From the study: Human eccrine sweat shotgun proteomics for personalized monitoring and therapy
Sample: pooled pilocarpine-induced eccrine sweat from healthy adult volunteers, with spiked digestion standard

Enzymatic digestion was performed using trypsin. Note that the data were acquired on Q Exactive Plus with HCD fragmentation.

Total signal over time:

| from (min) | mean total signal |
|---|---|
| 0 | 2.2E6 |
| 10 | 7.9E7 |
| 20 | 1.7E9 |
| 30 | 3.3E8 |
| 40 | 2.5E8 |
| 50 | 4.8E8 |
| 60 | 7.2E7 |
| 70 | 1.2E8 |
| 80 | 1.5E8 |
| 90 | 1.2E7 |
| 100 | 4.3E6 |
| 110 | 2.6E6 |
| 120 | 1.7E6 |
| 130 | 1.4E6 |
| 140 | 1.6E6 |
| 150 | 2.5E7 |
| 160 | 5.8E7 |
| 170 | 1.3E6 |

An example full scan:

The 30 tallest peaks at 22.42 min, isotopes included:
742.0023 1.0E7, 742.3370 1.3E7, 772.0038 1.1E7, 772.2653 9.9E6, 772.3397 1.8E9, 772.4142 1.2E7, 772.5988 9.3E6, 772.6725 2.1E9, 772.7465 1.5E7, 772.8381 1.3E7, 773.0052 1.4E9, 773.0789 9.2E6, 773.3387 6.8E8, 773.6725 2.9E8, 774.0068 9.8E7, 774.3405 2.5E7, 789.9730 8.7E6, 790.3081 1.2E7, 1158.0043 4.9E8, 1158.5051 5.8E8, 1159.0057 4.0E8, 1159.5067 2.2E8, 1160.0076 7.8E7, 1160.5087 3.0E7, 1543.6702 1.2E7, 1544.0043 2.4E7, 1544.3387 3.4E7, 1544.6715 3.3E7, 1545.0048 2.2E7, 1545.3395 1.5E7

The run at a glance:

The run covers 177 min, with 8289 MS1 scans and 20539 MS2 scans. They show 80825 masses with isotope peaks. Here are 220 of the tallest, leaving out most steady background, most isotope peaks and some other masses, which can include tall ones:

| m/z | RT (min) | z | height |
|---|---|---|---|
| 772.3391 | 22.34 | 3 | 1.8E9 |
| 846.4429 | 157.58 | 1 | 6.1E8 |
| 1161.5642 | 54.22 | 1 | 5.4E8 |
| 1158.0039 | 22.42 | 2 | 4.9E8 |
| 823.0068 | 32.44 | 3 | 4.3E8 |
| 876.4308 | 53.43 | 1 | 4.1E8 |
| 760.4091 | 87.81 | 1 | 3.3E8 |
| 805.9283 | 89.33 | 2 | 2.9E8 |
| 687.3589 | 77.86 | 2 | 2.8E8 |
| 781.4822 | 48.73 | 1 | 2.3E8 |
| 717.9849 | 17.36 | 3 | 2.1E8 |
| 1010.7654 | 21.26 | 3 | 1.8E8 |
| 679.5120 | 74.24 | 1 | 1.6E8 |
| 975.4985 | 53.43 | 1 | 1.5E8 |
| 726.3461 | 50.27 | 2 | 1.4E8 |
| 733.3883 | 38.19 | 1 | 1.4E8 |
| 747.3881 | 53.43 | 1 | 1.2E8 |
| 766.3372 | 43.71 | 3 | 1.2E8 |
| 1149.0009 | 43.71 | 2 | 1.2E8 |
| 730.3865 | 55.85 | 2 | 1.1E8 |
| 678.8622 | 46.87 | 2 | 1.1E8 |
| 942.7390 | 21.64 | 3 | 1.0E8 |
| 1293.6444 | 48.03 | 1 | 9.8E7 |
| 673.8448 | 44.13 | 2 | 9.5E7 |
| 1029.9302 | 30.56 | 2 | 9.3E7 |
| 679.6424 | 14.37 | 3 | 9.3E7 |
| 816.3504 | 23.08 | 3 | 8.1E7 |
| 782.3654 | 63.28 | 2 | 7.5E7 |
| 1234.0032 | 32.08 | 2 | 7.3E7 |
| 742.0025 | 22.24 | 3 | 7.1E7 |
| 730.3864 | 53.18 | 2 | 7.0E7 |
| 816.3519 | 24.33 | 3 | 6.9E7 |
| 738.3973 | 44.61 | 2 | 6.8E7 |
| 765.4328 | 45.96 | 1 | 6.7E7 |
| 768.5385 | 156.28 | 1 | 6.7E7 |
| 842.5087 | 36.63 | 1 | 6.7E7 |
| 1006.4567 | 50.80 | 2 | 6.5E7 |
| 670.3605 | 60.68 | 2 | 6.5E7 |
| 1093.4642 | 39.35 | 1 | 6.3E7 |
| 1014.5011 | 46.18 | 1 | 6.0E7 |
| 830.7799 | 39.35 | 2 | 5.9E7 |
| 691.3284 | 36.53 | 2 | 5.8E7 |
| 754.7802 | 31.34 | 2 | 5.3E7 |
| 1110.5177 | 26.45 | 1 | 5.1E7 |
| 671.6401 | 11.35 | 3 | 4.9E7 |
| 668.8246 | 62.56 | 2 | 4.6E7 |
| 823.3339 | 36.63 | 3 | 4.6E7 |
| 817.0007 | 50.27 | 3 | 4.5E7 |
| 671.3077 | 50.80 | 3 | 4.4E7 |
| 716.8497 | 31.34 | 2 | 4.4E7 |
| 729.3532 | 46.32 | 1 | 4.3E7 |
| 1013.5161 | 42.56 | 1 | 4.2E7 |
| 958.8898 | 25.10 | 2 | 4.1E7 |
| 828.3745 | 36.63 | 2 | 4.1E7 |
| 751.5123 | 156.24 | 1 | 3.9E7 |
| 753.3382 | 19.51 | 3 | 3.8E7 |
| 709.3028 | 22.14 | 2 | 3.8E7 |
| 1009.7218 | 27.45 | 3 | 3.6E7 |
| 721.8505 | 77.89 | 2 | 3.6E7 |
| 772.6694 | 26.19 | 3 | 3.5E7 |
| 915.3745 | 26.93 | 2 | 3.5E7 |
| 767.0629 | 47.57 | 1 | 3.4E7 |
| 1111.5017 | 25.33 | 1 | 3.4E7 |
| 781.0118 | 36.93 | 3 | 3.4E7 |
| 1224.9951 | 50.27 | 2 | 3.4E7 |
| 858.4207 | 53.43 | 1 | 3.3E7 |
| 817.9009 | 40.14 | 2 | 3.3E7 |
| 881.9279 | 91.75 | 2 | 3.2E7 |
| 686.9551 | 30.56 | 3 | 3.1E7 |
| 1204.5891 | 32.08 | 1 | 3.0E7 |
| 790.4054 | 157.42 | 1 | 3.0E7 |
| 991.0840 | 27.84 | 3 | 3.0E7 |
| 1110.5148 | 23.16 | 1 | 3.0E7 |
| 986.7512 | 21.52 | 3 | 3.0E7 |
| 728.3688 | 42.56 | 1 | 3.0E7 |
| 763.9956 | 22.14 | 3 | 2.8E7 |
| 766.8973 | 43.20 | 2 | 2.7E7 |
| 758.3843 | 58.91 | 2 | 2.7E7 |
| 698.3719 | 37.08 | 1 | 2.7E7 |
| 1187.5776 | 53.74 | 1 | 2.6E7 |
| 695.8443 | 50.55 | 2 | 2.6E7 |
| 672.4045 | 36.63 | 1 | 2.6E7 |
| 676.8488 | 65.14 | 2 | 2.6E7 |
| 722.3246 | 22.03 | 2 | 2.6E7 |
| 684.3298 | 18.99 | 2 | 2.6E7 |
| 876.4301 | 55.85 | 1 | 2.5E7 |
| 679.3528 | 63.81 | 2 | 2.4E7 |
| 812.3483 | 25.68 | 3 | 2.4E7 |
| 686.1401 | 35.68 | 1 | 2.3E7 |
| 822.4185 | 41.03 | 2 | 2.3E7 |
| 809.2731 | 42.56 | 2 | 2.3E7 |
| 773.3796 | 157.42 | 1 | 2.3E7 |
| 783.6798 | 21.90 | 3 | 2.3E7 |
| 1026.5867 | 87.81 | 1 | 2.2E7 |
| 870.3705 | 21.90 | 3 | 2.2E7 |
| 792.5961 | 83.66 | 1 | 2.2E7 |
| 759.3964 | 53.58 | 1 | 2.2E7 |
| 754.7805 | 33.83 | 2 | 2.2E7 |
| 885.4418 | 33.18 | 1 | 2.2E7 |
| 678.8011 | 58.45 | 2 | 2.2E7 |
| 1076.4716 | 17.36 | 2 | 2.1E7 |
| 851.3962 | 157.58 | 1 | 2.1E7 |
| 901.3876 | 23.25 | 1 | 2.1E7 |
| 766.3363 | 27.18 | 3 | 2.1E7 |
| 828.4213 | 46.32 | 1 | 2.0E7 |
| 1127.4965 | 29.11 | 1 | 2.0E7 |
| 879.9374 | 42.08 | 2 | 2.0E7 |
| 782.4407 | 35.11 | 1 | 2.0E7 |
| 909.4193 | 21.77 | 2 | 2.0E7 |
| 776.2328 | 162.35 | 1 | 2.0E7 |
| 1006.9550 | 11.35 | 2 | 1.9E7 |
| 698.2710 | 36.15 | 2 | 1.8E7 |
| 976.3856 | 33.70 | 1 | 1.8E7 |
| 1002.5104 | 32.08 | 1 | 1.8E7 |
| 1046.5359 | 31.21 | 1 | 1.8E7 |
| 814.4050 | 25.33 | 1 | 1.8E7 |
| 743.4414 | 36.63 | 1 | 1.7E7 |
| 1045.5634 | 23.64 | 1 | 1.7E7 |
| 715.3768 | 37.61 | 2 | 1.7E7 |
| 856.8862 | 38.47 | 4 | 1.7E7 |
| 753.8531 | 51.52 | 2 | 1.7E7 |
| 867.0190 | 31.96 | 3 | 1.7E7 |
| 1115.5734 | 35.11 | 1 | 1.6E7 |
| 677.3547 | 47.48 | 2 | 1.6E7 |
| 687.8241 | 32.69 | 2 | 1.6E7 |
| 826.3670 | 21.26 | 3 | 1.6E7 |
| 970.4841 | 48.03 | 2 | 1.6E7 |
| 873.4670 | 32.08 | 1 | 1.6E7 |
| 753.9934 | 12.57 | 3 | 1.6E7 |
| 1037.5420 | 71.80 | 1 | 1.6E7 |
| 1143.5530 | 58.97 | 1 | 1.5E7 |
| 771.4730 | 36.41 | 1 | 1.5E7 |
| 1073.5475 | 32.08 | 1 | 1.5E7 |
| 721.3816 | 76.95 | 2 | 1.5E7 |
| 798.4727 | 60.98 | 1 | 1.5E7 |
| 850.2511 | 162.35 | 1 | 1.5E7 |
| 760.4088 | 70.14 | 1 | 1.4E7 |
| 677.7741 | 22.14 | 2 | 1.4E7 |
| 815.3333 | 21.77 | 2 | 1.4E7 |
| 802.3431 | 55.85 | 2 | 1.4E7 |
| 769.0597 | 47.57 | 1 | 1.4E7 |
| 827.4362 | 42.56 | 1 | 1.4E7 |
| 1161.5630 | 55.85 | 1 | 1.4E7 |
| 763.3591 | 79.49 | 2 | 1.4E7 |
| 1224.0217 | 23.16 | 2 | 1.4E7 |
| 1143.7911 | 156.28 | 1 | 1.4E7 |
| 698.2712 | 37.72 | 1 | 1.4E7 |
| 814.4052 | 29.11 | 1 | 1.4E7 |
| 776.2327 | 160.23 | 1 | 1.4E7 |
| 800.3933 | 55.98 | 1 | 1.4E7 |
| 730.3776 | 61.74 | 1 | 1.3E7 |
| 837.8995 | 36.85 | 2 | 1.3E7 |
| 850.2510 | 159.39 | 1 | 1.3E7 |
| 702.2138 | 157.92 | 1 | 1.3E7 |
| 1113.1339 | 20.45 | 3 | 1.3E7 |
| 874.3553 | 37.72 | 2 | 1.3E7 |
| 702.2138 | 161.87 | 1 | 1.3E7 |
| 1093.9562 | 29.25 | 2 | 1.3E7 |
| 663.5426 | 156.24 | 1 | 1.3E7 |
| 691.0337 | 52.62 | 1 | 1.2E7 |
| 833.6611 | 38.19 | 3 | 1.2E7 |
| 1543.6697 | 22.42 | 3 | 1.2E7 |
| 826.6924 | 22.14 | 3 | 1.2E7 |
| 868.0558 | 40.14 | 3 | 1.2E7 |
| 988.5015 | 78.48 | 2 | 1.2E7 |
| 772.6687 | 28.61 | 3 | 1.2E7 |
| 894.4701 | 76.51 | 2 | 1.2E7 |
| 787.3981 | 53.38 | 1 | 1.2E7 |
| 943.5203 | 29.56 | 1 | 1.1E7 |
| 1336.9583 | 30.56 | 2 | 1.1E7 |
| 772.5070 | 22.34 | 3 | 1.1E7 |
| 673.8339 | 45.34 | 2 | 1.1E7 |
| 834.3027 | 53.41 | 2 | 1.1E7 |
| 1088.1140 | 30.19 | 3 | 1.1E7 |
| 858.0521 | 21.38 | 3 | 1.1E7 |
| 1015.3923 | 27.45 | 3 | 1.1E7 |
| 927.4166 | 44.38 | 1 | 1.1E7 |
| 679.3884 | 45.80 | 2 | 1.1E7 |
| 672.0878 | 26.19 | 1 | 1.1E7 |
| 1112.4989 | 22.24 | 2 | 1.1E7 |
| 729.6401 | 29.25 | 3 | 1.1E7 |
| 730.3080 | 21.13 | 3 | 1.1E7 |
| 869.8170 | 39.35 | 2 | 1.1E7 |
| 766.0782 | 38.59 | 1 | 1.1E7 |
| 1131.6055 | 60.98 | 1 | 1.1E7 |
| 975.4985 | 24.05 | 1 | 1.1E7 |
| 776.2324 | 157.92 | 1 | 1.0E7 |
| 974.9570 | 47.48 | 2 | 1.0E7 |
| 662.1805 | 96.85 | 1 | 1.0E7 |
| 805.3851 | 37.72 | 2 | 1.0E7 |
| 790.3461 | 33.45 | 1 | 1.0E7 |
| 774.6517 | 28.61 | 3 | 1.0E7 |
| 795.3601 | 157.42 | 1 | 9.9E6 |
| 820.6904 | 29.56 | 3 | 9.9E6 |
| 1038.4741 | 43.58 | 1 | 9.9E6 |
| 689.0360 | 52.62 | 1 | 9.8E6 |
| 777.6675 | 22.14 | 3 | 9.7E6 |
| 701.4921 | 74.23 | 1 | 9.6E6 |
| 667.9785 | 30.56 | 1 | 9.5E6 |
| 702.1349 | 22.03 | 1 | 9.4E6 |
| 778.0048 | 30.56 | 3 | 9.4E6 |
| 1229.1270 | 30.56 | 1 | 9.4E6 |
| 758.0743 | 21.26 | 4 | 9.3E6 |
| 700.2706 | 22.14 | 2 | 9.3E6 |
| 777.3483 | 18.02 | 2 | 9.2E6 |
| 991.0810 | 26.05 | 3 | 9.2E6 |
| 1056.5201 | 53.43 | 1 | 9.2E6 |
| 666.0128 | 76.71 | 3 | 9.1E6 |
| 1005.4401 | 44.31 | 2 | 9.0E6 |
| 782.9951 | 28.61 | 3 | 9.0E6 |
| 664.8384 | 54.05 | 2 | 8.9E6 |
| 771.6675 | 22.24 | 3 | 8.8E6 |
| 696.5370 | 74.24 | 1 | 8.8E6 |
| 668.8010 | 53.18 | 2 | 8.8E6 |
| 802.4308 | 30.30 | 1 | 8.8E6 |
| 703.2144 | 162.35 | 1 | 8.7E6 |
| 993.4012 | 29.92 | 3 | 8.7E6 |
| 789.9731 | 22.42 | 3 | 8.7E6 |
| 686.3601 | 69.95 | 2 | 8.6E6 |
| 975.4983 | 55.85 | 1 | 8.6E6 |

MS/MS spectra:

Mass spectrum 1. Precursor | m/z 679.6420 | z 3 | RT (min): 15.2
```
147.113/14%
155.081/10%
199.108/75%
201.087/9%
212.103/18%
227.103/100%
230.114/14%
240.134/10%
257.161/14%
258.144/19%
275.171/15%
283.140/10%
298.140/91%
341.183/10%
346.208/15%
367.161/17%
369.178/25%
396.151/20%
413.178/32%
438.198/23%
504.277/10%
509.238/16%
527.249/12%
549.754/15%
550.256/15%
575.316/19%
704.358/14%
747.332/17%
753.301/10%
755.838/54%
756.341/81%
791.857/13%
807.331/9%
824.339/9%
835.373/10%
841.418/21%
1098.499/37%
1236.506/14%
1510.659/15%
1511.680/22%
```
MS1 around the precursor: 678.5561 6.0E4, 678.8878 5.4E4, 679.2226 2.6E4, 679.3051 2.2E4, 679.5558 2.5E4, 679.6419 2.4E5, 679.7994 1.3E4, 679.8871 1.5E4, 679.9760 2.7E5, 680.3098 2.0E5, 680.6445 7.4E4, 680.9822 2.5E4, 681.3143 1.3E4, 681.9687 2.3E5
Peak annotations:
* 147.113 = y1 +K
* 275.171 = y2 +Q
* 346.208 = y3 +A
* 504.277 = y5 +SA
* 575.316 = y6 +A
* 704.358 = y7 +E
* 841.418 = y8 +H
* 1098.499 = y10 +PC(cam)
* 549.754 = y10^2+
* 1510.659 = y15
* 755.838 = y15^2+
* 227.103 = b2 +PE
* 298.140 = b3 +A
* 369.178 = b4 +A
* 527.249 = b6 +SA
* 257.161 = y2-H2O
* 258.144 = y2-NH3
* 747.332 = y15-NH3^2+
* 438.198 = b5-H2O
* 509.238 = b6-H2O
* 199.108 = a2
* 341.183 = a4
* 155.081 = PG internal
* 201.087 = EA internal
* 212.103 = NP internal
* 230.114 = AAS internal
* 413.178 = PGSGN internal
* 550.256 = y10^2+ M+1
* 756.341 = y15^2+ M+1
Candidate sequences: {"PEAASAPGSGNPC(cam)HEASAAQK": "secure, 99%"}

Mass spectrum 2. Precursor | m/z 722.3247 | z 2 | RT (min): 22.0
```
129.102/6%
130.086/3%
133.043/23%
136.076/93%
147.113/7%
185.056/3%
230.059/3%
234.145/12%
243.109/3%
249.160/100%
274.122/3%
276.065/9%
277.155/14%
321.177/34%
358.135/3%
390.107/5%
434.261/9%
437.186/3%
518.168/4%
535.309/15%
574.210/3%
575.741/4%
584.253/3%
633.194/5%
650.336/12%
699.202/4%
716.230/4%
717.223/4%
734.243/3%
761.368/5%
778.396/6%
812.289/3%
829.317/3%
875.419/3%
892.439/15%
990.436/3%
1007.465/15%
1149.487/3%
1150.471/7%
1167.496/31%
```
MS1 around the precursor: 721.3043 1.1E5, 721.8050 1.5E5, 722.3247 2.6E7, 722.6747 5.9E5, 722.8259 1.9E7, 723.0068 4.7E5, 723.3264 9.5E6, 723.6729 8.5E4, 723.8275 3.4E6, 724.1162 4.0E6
Peak annotations:
* 147.113 = y1 +K
* 234.145 = y2 +S
* 321.177 = y3 +S
* 434.261 = y4 +I
* 535.309 = y5 +T
* 650.336 = y6 +D
* 778.396 = y7 +Q
* 892.439 = y8 +N
* 1007.465 = y9 +D
* 1167.496 = y10 +C(cam)
* 584.253 = y10^2+
* 277.155 = b2 +YI
* 437.186 = b3 +C(cam)
* 129.102 = y1-H2O
* 130.086 = y1-NH3
* 761.368 = y7-NH3
* 875.419 = y8-NH3
* 990.436 = y9-NH3
* 1149.487 = y10-H2O
* 1150.471 = y10-NH3
* 575.741 = y10-NH3^2+
* 249.160 = a2
* 243.109 = NQ internal
* 274.122 = IC(cam) internal
* 276.065 = C(cam)D internal
* 358.135 = DNQ internal
* 390.107 = C(cam)DN internal
* 518.168 = C(cam)DNQ internal
* 133.043 = imm(C(cam))
* 136.076 = imm(Y)
Candidate sequences: {"YIC(cam)DNQDTISSK": "secure, 99%"}

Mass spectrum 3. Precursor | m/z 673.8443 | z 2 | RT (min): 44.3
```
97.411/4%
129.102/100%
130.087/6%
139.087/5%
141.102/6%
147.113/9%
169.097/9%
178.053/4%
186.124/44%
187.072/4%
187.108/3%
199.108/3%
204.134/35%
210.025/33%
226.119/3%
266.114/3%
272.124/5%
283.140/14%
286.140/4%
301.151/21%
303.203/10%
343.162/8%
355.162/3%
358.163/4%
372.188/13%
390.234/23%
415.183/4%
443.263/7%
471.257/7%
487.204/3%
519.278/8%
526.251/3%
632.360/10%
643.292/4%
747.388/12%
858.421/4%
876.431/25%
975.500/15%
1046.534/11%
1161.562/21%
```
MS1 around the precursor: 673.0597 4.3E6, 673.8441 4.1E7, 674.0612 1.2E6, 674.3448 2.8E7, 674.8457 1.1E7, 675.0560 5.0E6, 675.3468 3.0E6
Peak annotations:
* 147.113 = y1 +K
* 204.134 = y2 +G
* 303.203 = y3 +V
* 390.234 = y4 +S
* 519.278 = y5 +E
* 632.360 = y6 +L
* 747.388 = y7 +D
* 876.431 = y8 +E
* 975.500 = y9 +V
* 1046.534 = y10 +A
* 1161.562 = y11 +D
* 186.124 = b2 +GK
* 301.151 = b3 +D
* 372.188 = b4 +A
* 471.257 = b5 +V
* 358.163 = b7^2+ +ED
* 129.102 = y1-H2O
* 130.087 = y1-NH3
* 187.108 = y2-NH3
* 858.421 = y8-H2O
* 169.097 = b2-NH3
* 283.140 = b3-H2O
* 355.162 = b4-NH3
* 443.263 = a5
* 187.072 = DA internal
* 286.140 = DAV internal
* 415.183 = DAVE internal
* 487.204 = EDLE internal
Candidate sequences: {"GKDAVEDLESVGK": "secure, 99%"}

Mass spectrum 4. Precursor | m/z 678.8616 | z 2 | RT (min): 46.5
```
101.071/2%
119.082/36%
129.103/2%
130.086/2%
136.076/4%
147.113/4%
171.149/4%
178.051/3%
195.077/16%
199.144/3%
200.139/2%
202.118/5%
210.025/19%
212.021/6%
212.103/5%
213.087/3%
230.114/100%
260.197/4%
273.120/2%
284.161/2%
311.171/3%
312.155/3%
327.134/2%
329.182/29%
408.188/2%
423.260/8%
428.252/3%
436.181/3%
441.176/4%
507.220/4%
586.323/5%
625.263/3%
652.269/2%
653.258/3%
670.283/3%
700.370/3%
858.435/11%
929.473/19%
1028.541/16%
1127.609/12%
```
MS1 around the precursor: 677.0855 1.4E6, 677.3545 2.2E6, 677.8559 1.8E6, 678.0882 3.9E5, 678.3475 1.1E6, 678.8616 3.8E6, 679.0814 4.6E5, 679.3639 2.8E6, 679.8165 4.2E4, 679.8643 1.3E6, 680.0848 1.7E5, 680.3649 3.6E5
Peak annotations:
* 147.113 = y1 +K
* 260.197 = y2 +I
* 423.260 = y3 +Y
* 586.323 = y4 +Y
* 700.370 = y5 +N
* 858.435 = y7 +GT
* 929.473 = y8 +A
* 1028.541 = y9 +V
* 1127.609 = y10 +V
* 230.114 = b2 +TQ
* 329.182 = b3 +V
* 428.252 = b4 +V
* 129.103 = y1-H2O
* 130.086 = y1-NH3
* 212.103 = b2-H2O
* 213.087 = b2-NH3
* 311.171 = b3-H2O
* 312.155 = b3-NH3
* 202.118 = a2
* 171.149 = VV-CO internal
* 199.144 = VV internal
* 273.120 = GTN internal
* 327.134 = YY internal
* 436.181 = GTNY internal
* 441.176 = NYY internal
* 101.071 = imm(Q)
* 136.076 = imm(Y)
Candidate sequences: {"TQVVAGTNYYIK": "secure, 99%"}

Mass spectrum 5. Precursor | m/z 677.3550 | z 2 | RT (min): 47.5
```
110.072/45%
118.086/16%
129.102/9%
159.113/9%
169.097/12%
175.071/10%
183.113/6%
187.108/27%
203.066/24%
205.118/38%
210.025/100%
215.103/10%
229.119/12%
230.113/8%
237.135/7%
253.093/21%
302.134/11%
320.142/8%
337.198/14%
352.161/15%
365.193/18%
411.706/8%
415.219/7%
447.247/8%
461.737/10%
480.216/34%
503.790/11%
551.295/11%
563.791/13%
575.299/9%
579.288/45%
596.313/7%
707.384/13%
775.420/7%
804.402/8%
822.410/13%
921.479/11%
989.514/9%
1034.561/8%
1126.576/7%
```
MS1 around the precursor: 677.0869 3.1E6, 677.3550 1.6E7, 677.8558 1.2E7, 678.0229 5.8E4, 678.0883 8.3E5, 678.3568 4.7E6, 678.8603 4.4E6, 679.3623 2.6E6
Peak annotations:
* 118.086 = y1 +V
* 205.118 = y2 +S
* 320.142 = y3 +D
* 775.420 = y7
* 989.514 = y9 +DV
* 1126.576 = y10 +H
* 563.791 = y10^2+
* 365.193 = b4
* 480.216 = b5 +D
* 579.288 = b6 +V
* 707.384 = b7 +K
* 822.410 = b8 +D
* 411.706 = b8^2+
* 921.479 = b9 +V
* 1034.561 = b10 +L
* 575.299 = b11^2+ +D
* 187.108 = y2-H2O
* 302.134 = y3-H2O
* 415.219 = y4-H2O
* 804.402 = b8-H2O
* 337.198 = a4
* 551.295 = a6
* 175.071 = DS-CO internal
* 203.066 = DS internal
* 215.103 = DV internal
* 229.119 = LD internal
* 237.135 = VH internal
* 253.093 = HD internal
* 352.161 = VHD internal
* 110.072 = imm(H)
Candidate sequences: {"GAVHDVKDVLDSV": "secure, 99%"}

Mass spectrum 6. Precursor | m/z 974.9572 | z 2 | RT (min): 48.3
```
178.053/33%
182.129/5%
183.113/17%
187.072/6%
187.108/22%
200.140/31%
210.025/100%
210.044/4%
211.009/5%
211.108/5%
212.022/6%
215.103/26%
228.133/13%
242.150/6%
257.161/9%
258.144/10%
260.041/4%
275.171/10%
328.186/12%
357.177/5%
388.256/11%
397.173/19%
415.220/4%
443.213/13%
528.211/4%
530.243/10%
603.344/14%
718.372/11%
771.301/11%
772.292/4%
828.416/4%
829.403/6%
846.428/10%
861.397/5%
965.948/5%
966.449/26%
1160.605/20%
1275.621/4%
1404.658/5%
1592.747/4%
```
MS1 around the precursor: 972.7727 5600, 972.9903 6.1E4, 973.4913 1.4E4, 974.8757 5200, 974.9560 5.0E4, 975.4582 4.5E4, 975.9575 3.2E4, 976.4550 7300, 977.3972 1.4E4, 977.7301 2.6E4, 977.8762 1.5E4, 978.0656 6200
Peak annotations:
* 275.171 = y2 +QK
* 388.256 = y3 +L
* 603.344 = y5 +SQ
* 718.372 = y6 +D
* 846.428 = y7 +Q
* 1160.605 = y9 +WK
* 1275.621 = y10 +D
* 1404.658 = y11 +E
* 1592.747 = y13 +GM
* 861.397 = y14^2+ +E
* 228.133 = b2 +QV
* 357.177 = b3 +E
* 257.161 = y2-H2O
* 258.144 = y2-NH3
* 828.416 = y7-H2O
* 829.403 = y7-NH3
* 211.108 = b2-NH3
* 397.173 = b4-NH3
* 528.211 = b5-NH3
* 771.301 = b7-H2O
* 772.292 = b7-NH3
* 200.140 = a2
* 965.948 = precursor-H2O^2+
* 966.449 = precursor-NH3^2+
* 187.072 = EG internal
* 242.150 = QL internal
Candidate sequences: {"QVEGMEDWKQDSQLQK": "secure, 99%"}

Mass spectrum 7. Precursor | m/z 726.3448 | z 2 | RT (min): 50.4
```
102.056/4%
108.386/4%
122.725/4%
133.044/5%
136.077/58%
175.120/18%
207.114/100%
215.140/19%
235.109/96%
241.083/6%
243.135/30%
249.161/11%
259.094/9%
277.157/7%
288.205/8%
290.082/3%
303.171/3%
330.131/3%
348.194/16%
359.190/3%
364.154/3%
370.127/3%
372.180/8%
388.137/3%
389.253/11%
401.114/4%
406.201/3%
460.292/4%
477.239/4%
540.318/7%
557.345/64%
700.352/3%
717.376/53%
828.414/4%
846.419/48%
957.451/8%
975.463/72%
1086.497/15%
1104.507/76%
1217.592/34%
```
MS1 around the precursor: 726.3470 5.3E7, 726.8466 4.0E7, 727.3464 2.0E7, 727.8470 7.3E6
Peak annotations:
* 175.120 = y1 +R
* 288.205 = y2 +L
* 389.253 = y3 +T
* 460.292 = y4 +A
* 557.345 = y5 +P
* 717.376 = y6 +C(cam)
* 359.190 = y6^2+
* 846.419 = y7 +E
* 975.463 = y8 +E
* 1104.507 = y9 +E
* 1217.592 = y10 +L
* 235.109 = b2 +AY
* 348.194 = b3 +L
* 477.239 = b4 +E
* 540.318 = y5-NH3
* 700.352 = y6-NH3
* 828.414 = y7-H2O
* 957.451 = y8-H2O
* 1086.497 = y9-H2O
* 207.114 = a2
* 215.140 = TL internal
* 241.083 = EE-H2O internal
* 243.135 = LE internal
* 249.161 = YL-CO internal
* 259.094 = EE internal
* 277.157 = YL internal
* 290.082 = EC(cam) internal
* 370.127 = EEE-H2O internal
* 372.180 = LEE internal
* 388.137 = EEE internal
* 406.201 = YLE internal
* 102.056 = imm(E)
* 133.044 = imm(C(cam))
* 136.077 = imm(Y)
Candidate sequences: {"AYLEEEC(cam)PATLR": "secure, 99%"}

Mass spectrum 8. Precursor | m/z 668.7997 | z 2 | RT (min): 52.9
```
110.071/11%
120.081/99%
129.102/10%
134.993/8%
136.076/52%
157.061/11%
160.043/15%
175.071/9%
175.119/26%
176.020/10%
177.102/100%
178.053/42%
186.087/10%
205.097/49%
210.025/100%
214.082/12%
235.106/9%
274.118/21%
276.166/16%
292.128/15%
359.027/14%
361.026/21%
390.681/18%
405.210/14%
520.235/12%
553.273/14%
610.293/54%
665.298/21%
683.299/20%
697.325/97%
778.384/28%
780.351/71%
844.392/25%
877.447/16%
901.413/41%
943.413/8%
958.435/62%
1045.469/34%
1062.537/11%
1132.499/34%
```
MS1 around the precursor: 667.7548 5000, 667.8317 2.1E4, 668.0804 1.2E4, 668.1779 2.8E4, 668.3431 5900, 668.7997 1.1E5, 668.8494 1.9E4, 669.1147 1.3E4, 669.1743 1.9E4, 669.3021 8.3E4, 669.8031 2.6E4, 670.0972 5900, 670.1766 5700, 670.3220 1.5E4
Peak annotations:
* 175.119 = y1 +R
* 553.273 = y5
* 610.293 = y6 +G
* 697.325 = y7 +S
* 844.392 = y8 +F
* 901.413 = y9 +G
* 958.435 = y10 +G
* 1045.469 = y11 +S
* 1132.499 = y12 +S
* 205.097 = b2 +GF
* 292.128 = b3 +S
* 274.118 = b3-H2O
* 177.102 = a2
* 157.061 = SS-H2O internal
* 175.071 = SS internal
* 235.106 = FS internal
* 120.081 = imm(F)
Candidate sequences: {"GFSSGGFSGGSFSR": "secure, 99%"}

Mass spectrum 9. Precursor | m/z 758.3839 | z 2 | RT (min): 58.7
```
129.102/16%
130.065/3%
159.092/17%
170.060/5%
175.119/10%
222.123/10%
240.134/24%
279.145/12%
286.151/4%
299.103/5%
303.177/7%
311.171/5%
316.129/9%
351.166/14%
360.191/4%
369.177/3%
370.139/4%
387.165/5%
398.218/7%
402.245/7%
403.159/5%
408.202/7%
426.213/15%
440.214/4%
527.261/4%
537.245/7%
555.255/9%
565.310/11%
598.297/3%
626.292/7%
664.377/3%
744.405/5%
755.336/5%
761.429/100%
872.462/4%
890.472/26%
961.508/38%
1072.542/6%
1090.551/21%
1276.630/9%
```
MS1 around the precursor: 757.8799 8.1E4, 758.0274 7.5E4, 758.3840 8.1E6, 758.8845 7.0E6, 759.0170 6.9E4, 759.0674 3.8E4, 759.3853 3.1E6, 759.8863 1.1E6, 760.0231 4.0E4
Peak annotations:
* 175.119 = y1 +R
* 303.177 = y2 +Q
* 402.245 = y3 +V
* 565.310 = y4 +Y
* 664.377 = y5 +V
* 761.429 = y6 +P
* 890.472 = y7 +E
* 961.508 = y8 +A
* 1090.551 = y9 +E
* 1276.630 = y10 +W
* 240.134 = b2 +(pyro)-QK
* 426.213 = b3 +W
* 555.255 = b4 +E
* 626.292 = b5 +A
* 755.336 = b6 +E
* 286.151 = y2-NH3
* 744.405 = y6-NH3
* 872.462 = y7-H2O
* 1072.542 = y9-H2O
* 222.123 = b2-H2O
* 408.202 = b3-H2O
* 537.245 = b4-H2O
* 598.297 = b10-H2O^2+
* 398.218 = a3
* 527.261 = a4
* 316.129 = WE internal
* 360.191 = PVY internal
* 387.165 = WEA internal
* 159.092 = imm(W)
Candidate sequences: {"(pyro)-QKWEAEPVYVQR": "secure, 99%"}

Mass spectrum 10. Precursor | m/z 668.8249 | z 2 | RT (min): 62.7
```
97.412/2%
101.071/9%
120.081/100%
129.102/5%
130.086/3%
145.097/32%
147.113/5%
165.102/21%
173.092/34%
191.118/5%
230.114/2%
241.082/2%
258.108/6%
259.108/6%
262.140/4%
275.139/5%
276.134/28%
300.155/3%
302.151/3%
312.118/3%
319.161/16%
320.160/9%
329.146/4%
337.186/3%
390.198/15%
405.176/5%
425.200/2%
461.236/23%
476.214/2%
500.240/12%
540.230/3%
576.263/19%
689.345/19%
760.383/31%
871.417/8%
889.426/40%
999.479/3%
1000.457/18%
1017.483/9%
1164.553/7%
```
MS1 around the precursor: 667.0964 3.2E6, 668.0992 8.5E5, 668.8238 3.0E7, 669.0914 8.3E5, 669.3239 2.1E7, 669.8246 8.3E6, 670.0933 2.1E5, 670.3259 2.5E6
Peak annotations:
* 147.113 = y1 +K
* 262.140 = y2 +D
* 319.161 = y3 +G
* 390.198 = y4 +A
* 461.236 = y5 +A
* 576.263 = y6 +D
* 689.345 = y7 +L
* 760.383 = y8 +A
* 889.426 = y9 +E
* 1017.483 = y10 +Q
* 1164.553 = y11 +F
* 173.092 = b2 +TA
* 320.160 = b3 +F
* 129.102 = y1-H2O
* 130.086 = y1-NH3
* 871.417 = y9-H2O
* 999.479 = y10-H2O
* 500.240 = y10-H2O^2+
* 302.151 = b3-H2O
* 145.097 = a2
* 230.114 = QE-CO internal
* 258.108 = QE internal
* 276.134 = FQ internal
* 300.155 = ALD internal
* 329.146 = QEA internal
* 405.176 = FQE internal
* 476.214 = AFQE internal
* 101.071 = imm(Q)
* 120.081 = imm(F)
Candidate sequences: {"TAFQEALDAAGDK": "secure, 99%"}

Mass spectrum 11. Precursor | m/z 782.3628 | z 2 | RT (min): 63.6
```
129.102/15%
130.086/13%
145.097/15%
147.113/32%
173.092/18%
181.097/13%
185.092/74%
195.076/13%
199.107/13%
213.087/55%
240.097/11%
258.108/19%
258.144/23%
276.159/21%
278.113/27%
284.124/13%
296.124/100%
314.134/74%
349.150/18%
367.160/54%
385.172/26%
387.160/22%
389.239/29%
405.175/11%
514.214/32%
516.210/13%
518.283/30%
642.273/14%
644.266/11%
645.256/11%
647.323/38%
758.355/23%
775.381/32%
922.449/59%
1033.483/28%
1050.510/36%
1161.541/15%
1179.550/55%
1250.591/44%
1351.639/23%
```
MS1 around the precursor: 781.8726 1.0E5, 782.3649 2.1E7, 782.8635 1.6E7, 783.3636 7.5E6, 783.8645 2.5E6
Peak annotations:
* 147.113 = y1 +K
* 276.159 = y2 +E
* 389.239 = y3 +L
* 518.283 = y4 +E
* 647.323 = y5 +E
* 775.381 = y6 +Q
* 922.449 = y7 +F
* 1050.510 = y8 +Q
* 1179.550 = y9 +E
* 1250.591 = y10 +A
* 1351.639 = y11 +T
* 213.087 = b2 +DP
* 314.134 = b3 +T
* 385.172 = b4 +A
* 514.214 = b5 +E
* 642.273 = b6 +Q
* 129.102 = y1-H2O
* 130.086 = y1-NH3
* 258.144 = y2-H2O
* 758.355 = y6-NH3
* 1033.483 = y8-NH3
* 1161.541 = y9-H2O
* 195.076 = b2-H2O
* 296.124 = b3-H2O
* 367.160 = b4-H2O
* 185.092 = a2
* 145.097 = TA-CO internal
* 173.092 = TA internal
* 181.097 = PT-H2O internal
* 199.107 = PT internal
* 240.097 = EQ-H2O internal
* 258.108 = EQ internal
* 405.175 = EQF internal
Candidate sequences: {"DPTAEQFQEELEK": "secure, 99%"}

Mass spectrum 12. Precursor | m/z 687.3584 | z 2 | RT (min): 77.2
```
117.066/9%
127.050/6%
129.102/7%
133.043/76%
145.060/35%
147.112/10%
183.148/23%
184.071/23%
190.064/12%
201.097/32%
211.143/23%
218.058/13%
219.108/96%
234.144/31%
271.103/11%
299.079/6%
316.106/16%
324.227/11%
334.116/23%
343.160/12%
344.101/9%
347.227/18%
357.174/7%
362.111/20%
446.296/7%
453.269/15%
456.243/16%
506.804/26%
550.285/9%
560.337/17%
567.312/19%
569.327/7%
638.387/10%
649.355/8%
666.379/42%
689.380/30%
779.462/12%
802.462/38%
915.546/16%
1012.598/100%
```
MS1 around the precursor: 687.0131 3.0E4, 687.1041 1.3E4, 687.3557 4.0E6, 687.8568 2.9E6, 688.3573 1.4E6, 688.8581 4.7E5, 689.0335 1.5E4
Peak annotations:
* 147.112 = y1 +K
* 234.144 = y2 +S
* 347.227 = y3 +I
* 446.296 = y4 +V
* 560.337 = y5 +N
* 689.380 = y6 +E
* 802.462 = y7 +L
* 915.546 = y8 +L
* 1012.598 = y9 +P
* 506.804 = y9^2+
* 145.060 = b2 +GS
* 362.111 = b4 +GC(cam)
* 129.102 = y1-H2O
* 127.050 = b2-H2O
* 184.071 = b3-H2O
* 344.101 = b4-H2O
* 117.066 = a2
* 334.116 = a4
* 183.148 = PL-CO internal
* 190.064 = GC(cam)-CO internal
* 211.143 = PL internal
* 218.058 = GC(cam) internal
* 324.227 = PLL internal
* 343.160 = ENV internal
* 357.174 = LEN internal
* 453.269 = PLLE internal
* 456.243 = LENV internal
* 567.312 = PLLEN internal
* 666.379 = PLLENV internal
* 133.043 = imm(C(cam))
Candidate sequences: {"GSGC(cam)PLLENVISK": "secure, 99%"}

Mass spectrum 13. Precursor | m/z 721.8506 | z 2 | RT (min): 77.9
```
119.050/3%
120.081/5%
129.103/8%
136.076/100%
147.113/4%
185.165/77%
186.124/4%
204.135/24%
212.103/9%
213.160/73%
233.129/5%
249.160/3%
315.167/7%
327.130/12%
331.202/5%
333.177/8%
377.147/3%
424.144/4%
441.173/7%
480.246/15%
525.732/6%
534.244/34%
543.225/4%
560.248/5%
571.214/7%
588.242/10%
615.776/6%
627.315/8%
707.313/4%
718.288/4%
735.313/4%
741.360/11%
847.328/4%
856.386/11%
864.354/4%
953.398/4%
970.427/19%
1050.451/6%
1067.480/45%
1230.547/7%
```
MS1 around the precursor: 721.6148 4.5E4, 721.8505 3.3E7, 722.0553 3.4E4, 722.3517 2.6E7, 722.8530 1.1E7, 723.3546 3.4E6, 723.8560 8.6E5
Peak annotations:
* 147.113 = y1 +K
* 204.135 = y2 +G
* 333.177 = y3 +E
* 480.246 = y4 +F
* 627.315 = y5 +F
* 741.360 = y6 +N
* 856.386 = y7 +D
* 970.427 = y8 +N
* 1067.480 = y9 +P
* 534.244 = y9^2+
* 1230.547 = y10 +Y
* 615.776 = y10^2+
* 213.160 = b2 +VL
* 129.103 = y1-H2O
* 186.124 = y2-H2O
* 315.167 = y3-H2O
* 953.398 = y8-NH3
* 1050.451 = y9-NH3
* 525.732 = y9-NH3^2+
* 185.165 = a2
* 212.103 = PN internal
* 327.130 = PND internal
* 377.147 = DNF internal
* 441.173 = PNDN internal
* 588.242 = PNDNF internal
* 735.313 = PNDNFF internal
* 120.081 = imm(F)
* 136.076 = imm(Y)
Candidate sequences: {"VLYPNDNFFEGK": "secure, 99%"}

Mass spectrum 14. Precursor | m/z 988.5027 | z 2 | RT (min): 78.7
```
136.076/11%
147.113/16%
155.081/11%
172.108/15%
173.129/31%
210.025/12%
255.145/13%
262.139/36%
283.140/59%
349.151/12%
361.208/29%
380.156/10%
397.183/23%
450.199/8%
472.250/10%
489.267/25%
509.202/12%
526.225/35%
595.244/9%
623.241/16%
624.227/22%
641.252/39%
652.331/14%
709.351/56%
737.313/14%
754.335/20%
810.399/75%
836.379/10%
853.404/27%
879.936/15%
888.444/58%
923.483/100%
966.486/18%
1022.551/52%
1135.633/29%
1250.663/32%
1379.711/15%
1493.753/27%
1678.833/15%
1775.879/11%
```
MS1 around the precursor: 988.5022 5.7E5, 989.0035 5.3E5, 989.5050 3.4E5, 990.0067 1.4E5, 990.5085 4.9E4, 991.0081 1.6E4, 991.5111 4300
Peak annotations:
* 147.113 = y1 +K
* 262.139 = y2 +D
* 361.208 = y3 +V
* 489.267 = y4 +Q
* 652.331 = y5 +Y
* 709.351 = y6 +G
* 810.399 = y7 +T
* 923.483 = y8 +L
* 1022.551 = y9 +V
* 1135.633 = y10 +L
* 1250.663 = y11 +D
* 1379.711 = y12 +E
* 1493.753 = y13 +N
* 1678.833 = y15 +GQ
* 1775.879 = y16 +P
* 888.444 = y16^2+
* 879.936 = y16-NH3^2+
* 173.129 = a2
* 155.081 = PG internal
* 283.140 = PGQ internal
* 349.151 = GYQ internal
* 397.183 = PGQN internal
* 450.199 = TGYQ internal
* 526.225 = PGQNE internal
* 641.252 = PGQNED internal
* 136.076 = imm(Y)
Candidate sequences: {"SLPGQNEDLVLTGYQVDK": "secure, 99%"}

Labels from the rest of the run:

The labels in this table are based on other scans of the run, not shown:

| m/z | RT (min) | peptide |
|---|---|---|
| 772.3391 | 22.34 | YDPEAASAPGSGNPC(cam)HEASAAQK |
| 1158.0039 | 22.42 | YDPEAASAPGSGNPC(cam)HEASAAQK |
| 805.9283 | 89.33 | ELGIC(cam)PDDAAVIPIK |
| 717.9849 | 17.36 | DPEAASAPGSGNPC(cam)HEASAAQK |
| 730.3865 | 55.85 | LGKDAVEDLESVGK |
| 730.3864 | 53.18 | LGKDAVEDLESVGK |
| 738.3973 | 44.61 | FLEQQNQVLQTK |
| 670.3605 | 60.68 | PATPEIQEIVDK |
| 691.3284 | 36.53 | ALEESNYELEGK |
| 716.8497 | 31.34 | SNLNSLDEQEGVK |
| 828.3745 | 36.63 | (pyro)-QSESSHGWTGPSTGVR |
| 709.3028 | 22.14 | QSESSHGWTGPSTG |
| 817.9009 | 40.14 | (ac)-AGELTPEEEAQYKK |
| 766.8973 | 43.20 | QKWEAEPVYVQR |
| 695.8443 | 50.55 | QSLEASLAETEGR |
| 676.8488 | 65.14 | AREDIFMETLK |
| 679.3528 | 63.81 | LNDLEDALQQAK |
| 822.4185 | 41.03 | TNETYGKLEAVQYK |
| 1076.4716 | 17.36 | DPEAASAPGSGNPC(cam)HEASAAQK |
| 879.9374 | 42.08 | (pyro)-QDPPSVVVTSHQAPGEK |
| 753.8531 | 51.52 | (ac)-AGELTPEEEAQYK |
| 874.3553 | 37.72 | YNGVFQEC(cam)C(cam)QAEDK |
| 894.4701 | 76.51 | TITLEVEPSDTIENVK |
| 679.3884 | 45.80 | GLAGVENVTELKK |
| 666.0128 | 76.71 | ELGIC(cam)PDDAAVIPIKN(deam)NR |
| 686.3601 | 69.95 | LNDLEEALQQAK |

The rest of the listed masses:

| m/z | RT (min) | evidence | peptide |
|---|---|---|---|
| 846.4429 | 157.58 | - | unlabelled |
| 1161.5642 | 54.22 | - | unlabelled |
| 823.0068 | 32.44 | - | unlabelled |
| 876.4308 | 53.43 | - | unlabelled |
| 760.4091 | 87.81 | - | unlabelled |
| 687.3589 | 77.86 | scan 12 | GSGC(cam)PLLENVISK |
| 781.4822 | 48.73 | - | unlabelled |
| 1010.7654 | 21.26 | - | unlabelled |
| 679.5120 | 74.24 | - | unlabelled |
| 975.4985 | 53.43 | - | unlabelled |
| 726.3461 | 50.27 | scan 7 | AYLEEEC(cam)PATLR |
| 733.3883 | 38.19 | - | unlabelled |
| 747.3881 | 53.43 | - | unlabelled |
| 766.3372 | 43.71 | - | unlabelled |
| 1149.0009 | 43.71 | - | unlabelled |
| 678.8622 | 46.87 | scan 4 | TQVVAGTNYYIK |
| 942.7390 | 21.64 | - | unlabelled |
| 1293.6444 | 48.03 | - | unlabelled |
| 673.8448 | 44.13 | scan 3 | GKDAVEDLESVGK |
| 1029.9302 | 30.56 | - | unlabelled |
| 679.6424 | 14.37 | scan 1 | PEAASAPGSGNPC(cam)HEASAAQK |
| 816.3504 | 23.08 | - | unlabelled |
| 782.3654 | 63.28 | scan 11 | DPTAEQFQEELEK |
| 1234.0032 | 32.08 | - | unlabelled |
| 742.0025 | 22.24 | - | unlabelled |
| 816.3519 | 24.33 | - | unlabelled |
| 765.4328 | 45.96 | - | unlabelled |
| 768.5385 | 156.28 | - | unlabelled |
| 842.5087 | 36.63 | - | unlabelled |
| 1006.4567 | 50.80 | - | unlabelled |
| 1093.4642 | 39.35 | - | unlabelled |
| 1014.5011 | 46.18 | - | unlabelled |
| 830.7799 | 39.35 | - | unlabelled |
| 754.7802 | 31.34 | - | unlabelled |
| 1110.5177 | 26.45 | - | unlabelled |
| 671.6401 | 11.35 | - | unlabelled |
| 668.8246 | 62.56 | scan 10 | TAFQEALDAAGDK |
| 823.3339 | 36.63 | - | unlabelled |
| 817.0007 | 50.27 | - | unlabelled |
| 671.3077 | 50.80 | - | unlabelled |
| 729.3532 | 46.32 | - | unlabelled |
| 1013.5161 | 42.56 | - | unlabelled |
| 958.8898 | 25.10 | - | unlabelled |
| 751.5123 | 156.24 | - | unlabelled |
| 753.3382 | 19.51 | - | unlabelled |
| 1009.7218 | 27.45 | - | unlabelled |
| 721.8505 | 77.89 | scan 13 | VLYPNDNFFEGK |
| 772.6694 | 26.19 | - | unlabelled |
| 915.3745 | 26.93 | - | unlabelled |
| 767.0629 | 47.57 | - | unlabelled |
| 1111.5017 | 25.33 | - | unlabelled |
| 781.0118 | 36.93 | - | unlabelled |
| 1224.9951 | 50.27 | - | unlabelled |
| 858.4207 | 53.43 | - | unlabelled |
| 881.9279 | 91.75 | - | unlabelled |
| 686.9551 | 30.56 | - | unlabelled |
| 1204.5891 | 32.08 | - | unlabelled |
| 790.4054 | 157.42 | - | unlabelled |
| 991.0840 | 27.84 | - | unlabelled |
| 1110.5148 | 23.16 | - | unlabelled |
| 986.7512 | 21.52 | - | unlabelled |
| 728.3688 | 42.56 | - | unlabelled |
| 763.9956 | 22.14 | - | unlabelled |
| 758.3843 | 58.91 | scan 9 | (pyro)-QKWEAEPVYVQR |
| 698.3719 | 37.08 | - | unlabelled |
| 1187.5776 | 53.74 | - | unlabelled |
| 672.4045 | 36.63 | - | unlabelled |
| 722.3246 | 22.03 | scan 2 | YIC(cam)DNQDTISSK |
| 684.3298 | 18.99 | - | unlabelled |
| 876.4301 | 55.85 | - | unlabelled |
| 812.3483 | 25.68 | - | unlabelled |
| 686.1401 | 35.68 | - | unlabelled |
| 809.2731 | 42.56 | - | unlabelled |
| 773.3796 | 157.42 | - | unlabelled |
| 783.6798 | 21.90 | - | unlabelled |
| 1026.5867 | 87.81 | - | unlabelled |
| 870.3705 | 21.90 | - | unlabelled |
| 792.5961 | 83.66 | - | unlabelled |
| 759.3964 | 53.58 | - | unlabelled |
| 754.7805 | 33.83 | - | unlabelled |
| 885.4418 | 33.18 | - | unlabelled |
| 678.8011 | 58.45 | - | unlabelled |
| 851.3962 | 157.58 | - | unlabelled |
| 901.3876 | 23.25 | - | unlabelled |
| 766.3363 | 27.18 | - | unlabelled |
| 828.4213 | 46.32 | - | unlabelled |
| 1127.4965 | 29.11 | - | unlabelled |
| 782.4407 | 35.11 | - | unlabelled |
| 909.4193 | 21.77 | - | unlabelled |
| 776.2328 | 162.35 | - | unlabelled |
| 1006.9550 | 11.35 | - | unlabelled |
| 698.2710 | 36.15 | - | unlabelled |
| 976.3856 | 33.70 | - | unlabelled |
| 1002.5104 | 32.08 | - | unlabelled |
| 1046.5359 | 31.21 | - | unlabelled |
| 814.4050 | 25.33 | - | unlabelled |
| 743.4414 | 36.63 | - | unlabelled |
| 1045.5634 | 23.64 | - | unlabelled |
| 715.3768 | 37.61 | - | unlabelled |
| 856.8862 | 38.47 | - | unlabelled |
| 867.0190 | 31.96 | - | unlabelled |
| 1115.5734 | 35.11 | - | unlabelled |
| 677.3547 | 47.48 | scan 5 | GAVHDVKDVLDSV |
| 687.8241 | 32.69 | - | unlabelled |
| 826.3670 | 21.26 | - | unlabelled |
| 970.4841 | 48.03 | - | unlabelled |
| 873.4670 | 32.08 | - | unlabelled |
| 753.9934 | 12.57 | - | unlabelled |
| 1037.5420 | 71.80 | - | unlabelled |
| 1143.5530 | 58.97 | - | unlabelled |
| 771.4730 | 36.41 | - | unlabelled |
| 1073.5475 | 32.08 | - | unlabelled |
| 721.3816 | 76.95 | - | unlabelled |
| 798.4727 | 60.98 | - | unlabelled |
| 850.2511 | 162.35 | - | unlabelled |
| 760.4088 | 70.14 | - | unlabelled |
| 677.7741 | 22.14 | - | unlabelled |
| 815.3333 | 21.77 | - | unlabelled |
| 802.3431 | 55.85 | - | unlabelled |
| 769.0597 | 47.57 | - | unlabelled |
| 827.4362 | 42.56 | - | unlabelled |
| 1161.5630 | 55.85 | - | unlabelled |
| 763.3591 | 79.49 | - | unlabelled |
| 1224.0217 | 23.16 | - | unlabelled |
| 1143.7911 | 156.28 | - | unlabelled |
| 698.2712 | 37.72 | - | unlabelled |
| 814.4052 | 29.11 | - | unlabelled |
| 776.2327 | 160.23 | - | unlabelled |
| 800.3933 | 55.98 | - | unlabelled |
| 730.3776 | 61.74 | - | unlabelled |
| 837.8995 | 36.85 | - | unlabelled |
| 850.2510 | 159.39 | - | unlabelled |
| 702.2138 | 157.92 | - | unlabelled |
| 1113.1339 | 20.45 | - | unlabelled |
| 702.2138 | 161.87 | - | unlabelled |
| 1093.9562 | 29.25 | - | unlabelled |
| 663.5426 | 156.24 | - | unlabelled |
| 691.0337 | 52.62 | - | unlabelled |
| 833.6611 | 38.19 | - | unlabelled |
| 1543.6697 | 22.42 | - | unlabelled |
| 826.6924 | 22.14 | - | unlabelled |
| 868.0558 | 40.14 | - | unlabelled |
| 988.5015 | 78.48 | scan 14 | SLPGQNEDLVLTGYQVDK |
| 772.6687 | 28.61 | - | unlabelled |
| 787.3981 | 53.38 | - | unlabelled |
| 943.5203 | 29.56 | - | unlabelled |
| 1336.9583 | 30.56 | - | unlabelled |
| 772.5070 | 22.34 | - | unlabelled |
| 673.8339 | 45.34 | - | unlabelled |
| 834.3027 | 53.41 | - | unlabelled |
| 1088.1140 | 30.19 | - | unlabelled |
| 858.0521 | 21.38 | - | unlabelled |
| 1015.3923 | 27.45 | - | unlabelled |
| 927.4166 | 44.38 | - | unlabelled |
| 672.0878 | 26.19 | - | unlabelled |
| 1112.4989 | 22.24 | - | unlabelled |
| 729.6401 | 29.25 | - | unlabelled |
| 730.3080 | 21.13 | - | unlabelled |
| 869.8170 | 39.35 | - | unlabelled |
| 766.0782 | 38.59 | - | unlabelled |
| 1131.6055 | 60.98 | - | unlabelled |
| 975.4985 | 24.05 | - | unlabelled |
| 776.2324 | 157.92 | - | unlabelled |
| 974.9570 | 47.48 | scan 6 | QVEGMEDWKQDSQLQK |
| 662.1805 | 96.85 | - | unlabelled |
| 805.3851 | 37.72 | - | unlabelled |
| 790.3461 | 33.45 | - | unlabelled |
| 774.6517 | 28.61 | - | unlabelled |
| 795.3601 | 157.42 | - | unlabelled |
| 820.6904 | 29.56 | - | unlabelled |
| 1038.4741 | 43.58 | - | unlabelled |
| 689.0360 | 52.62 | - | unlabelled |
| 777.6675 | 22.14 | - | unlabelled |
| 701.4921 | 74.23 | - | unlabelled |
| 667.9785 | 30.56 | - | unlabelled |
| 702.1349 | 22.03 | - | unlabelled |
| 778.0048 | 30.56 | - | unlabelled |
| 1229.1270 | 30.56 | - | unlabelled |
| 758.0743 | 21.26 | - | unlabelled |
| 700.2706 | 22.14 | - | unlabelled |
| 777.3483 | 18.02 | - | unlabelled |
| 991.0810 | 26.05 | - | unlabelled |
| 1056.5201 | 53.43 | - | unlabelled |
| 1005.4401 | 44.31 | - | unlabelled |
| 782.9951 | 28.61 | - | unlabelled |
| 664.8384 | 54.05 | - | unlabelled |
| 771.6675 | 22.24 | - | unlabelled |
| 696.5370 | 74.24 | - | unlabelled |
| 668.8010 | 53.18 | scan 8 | GFSSGGFSGGSFSR |
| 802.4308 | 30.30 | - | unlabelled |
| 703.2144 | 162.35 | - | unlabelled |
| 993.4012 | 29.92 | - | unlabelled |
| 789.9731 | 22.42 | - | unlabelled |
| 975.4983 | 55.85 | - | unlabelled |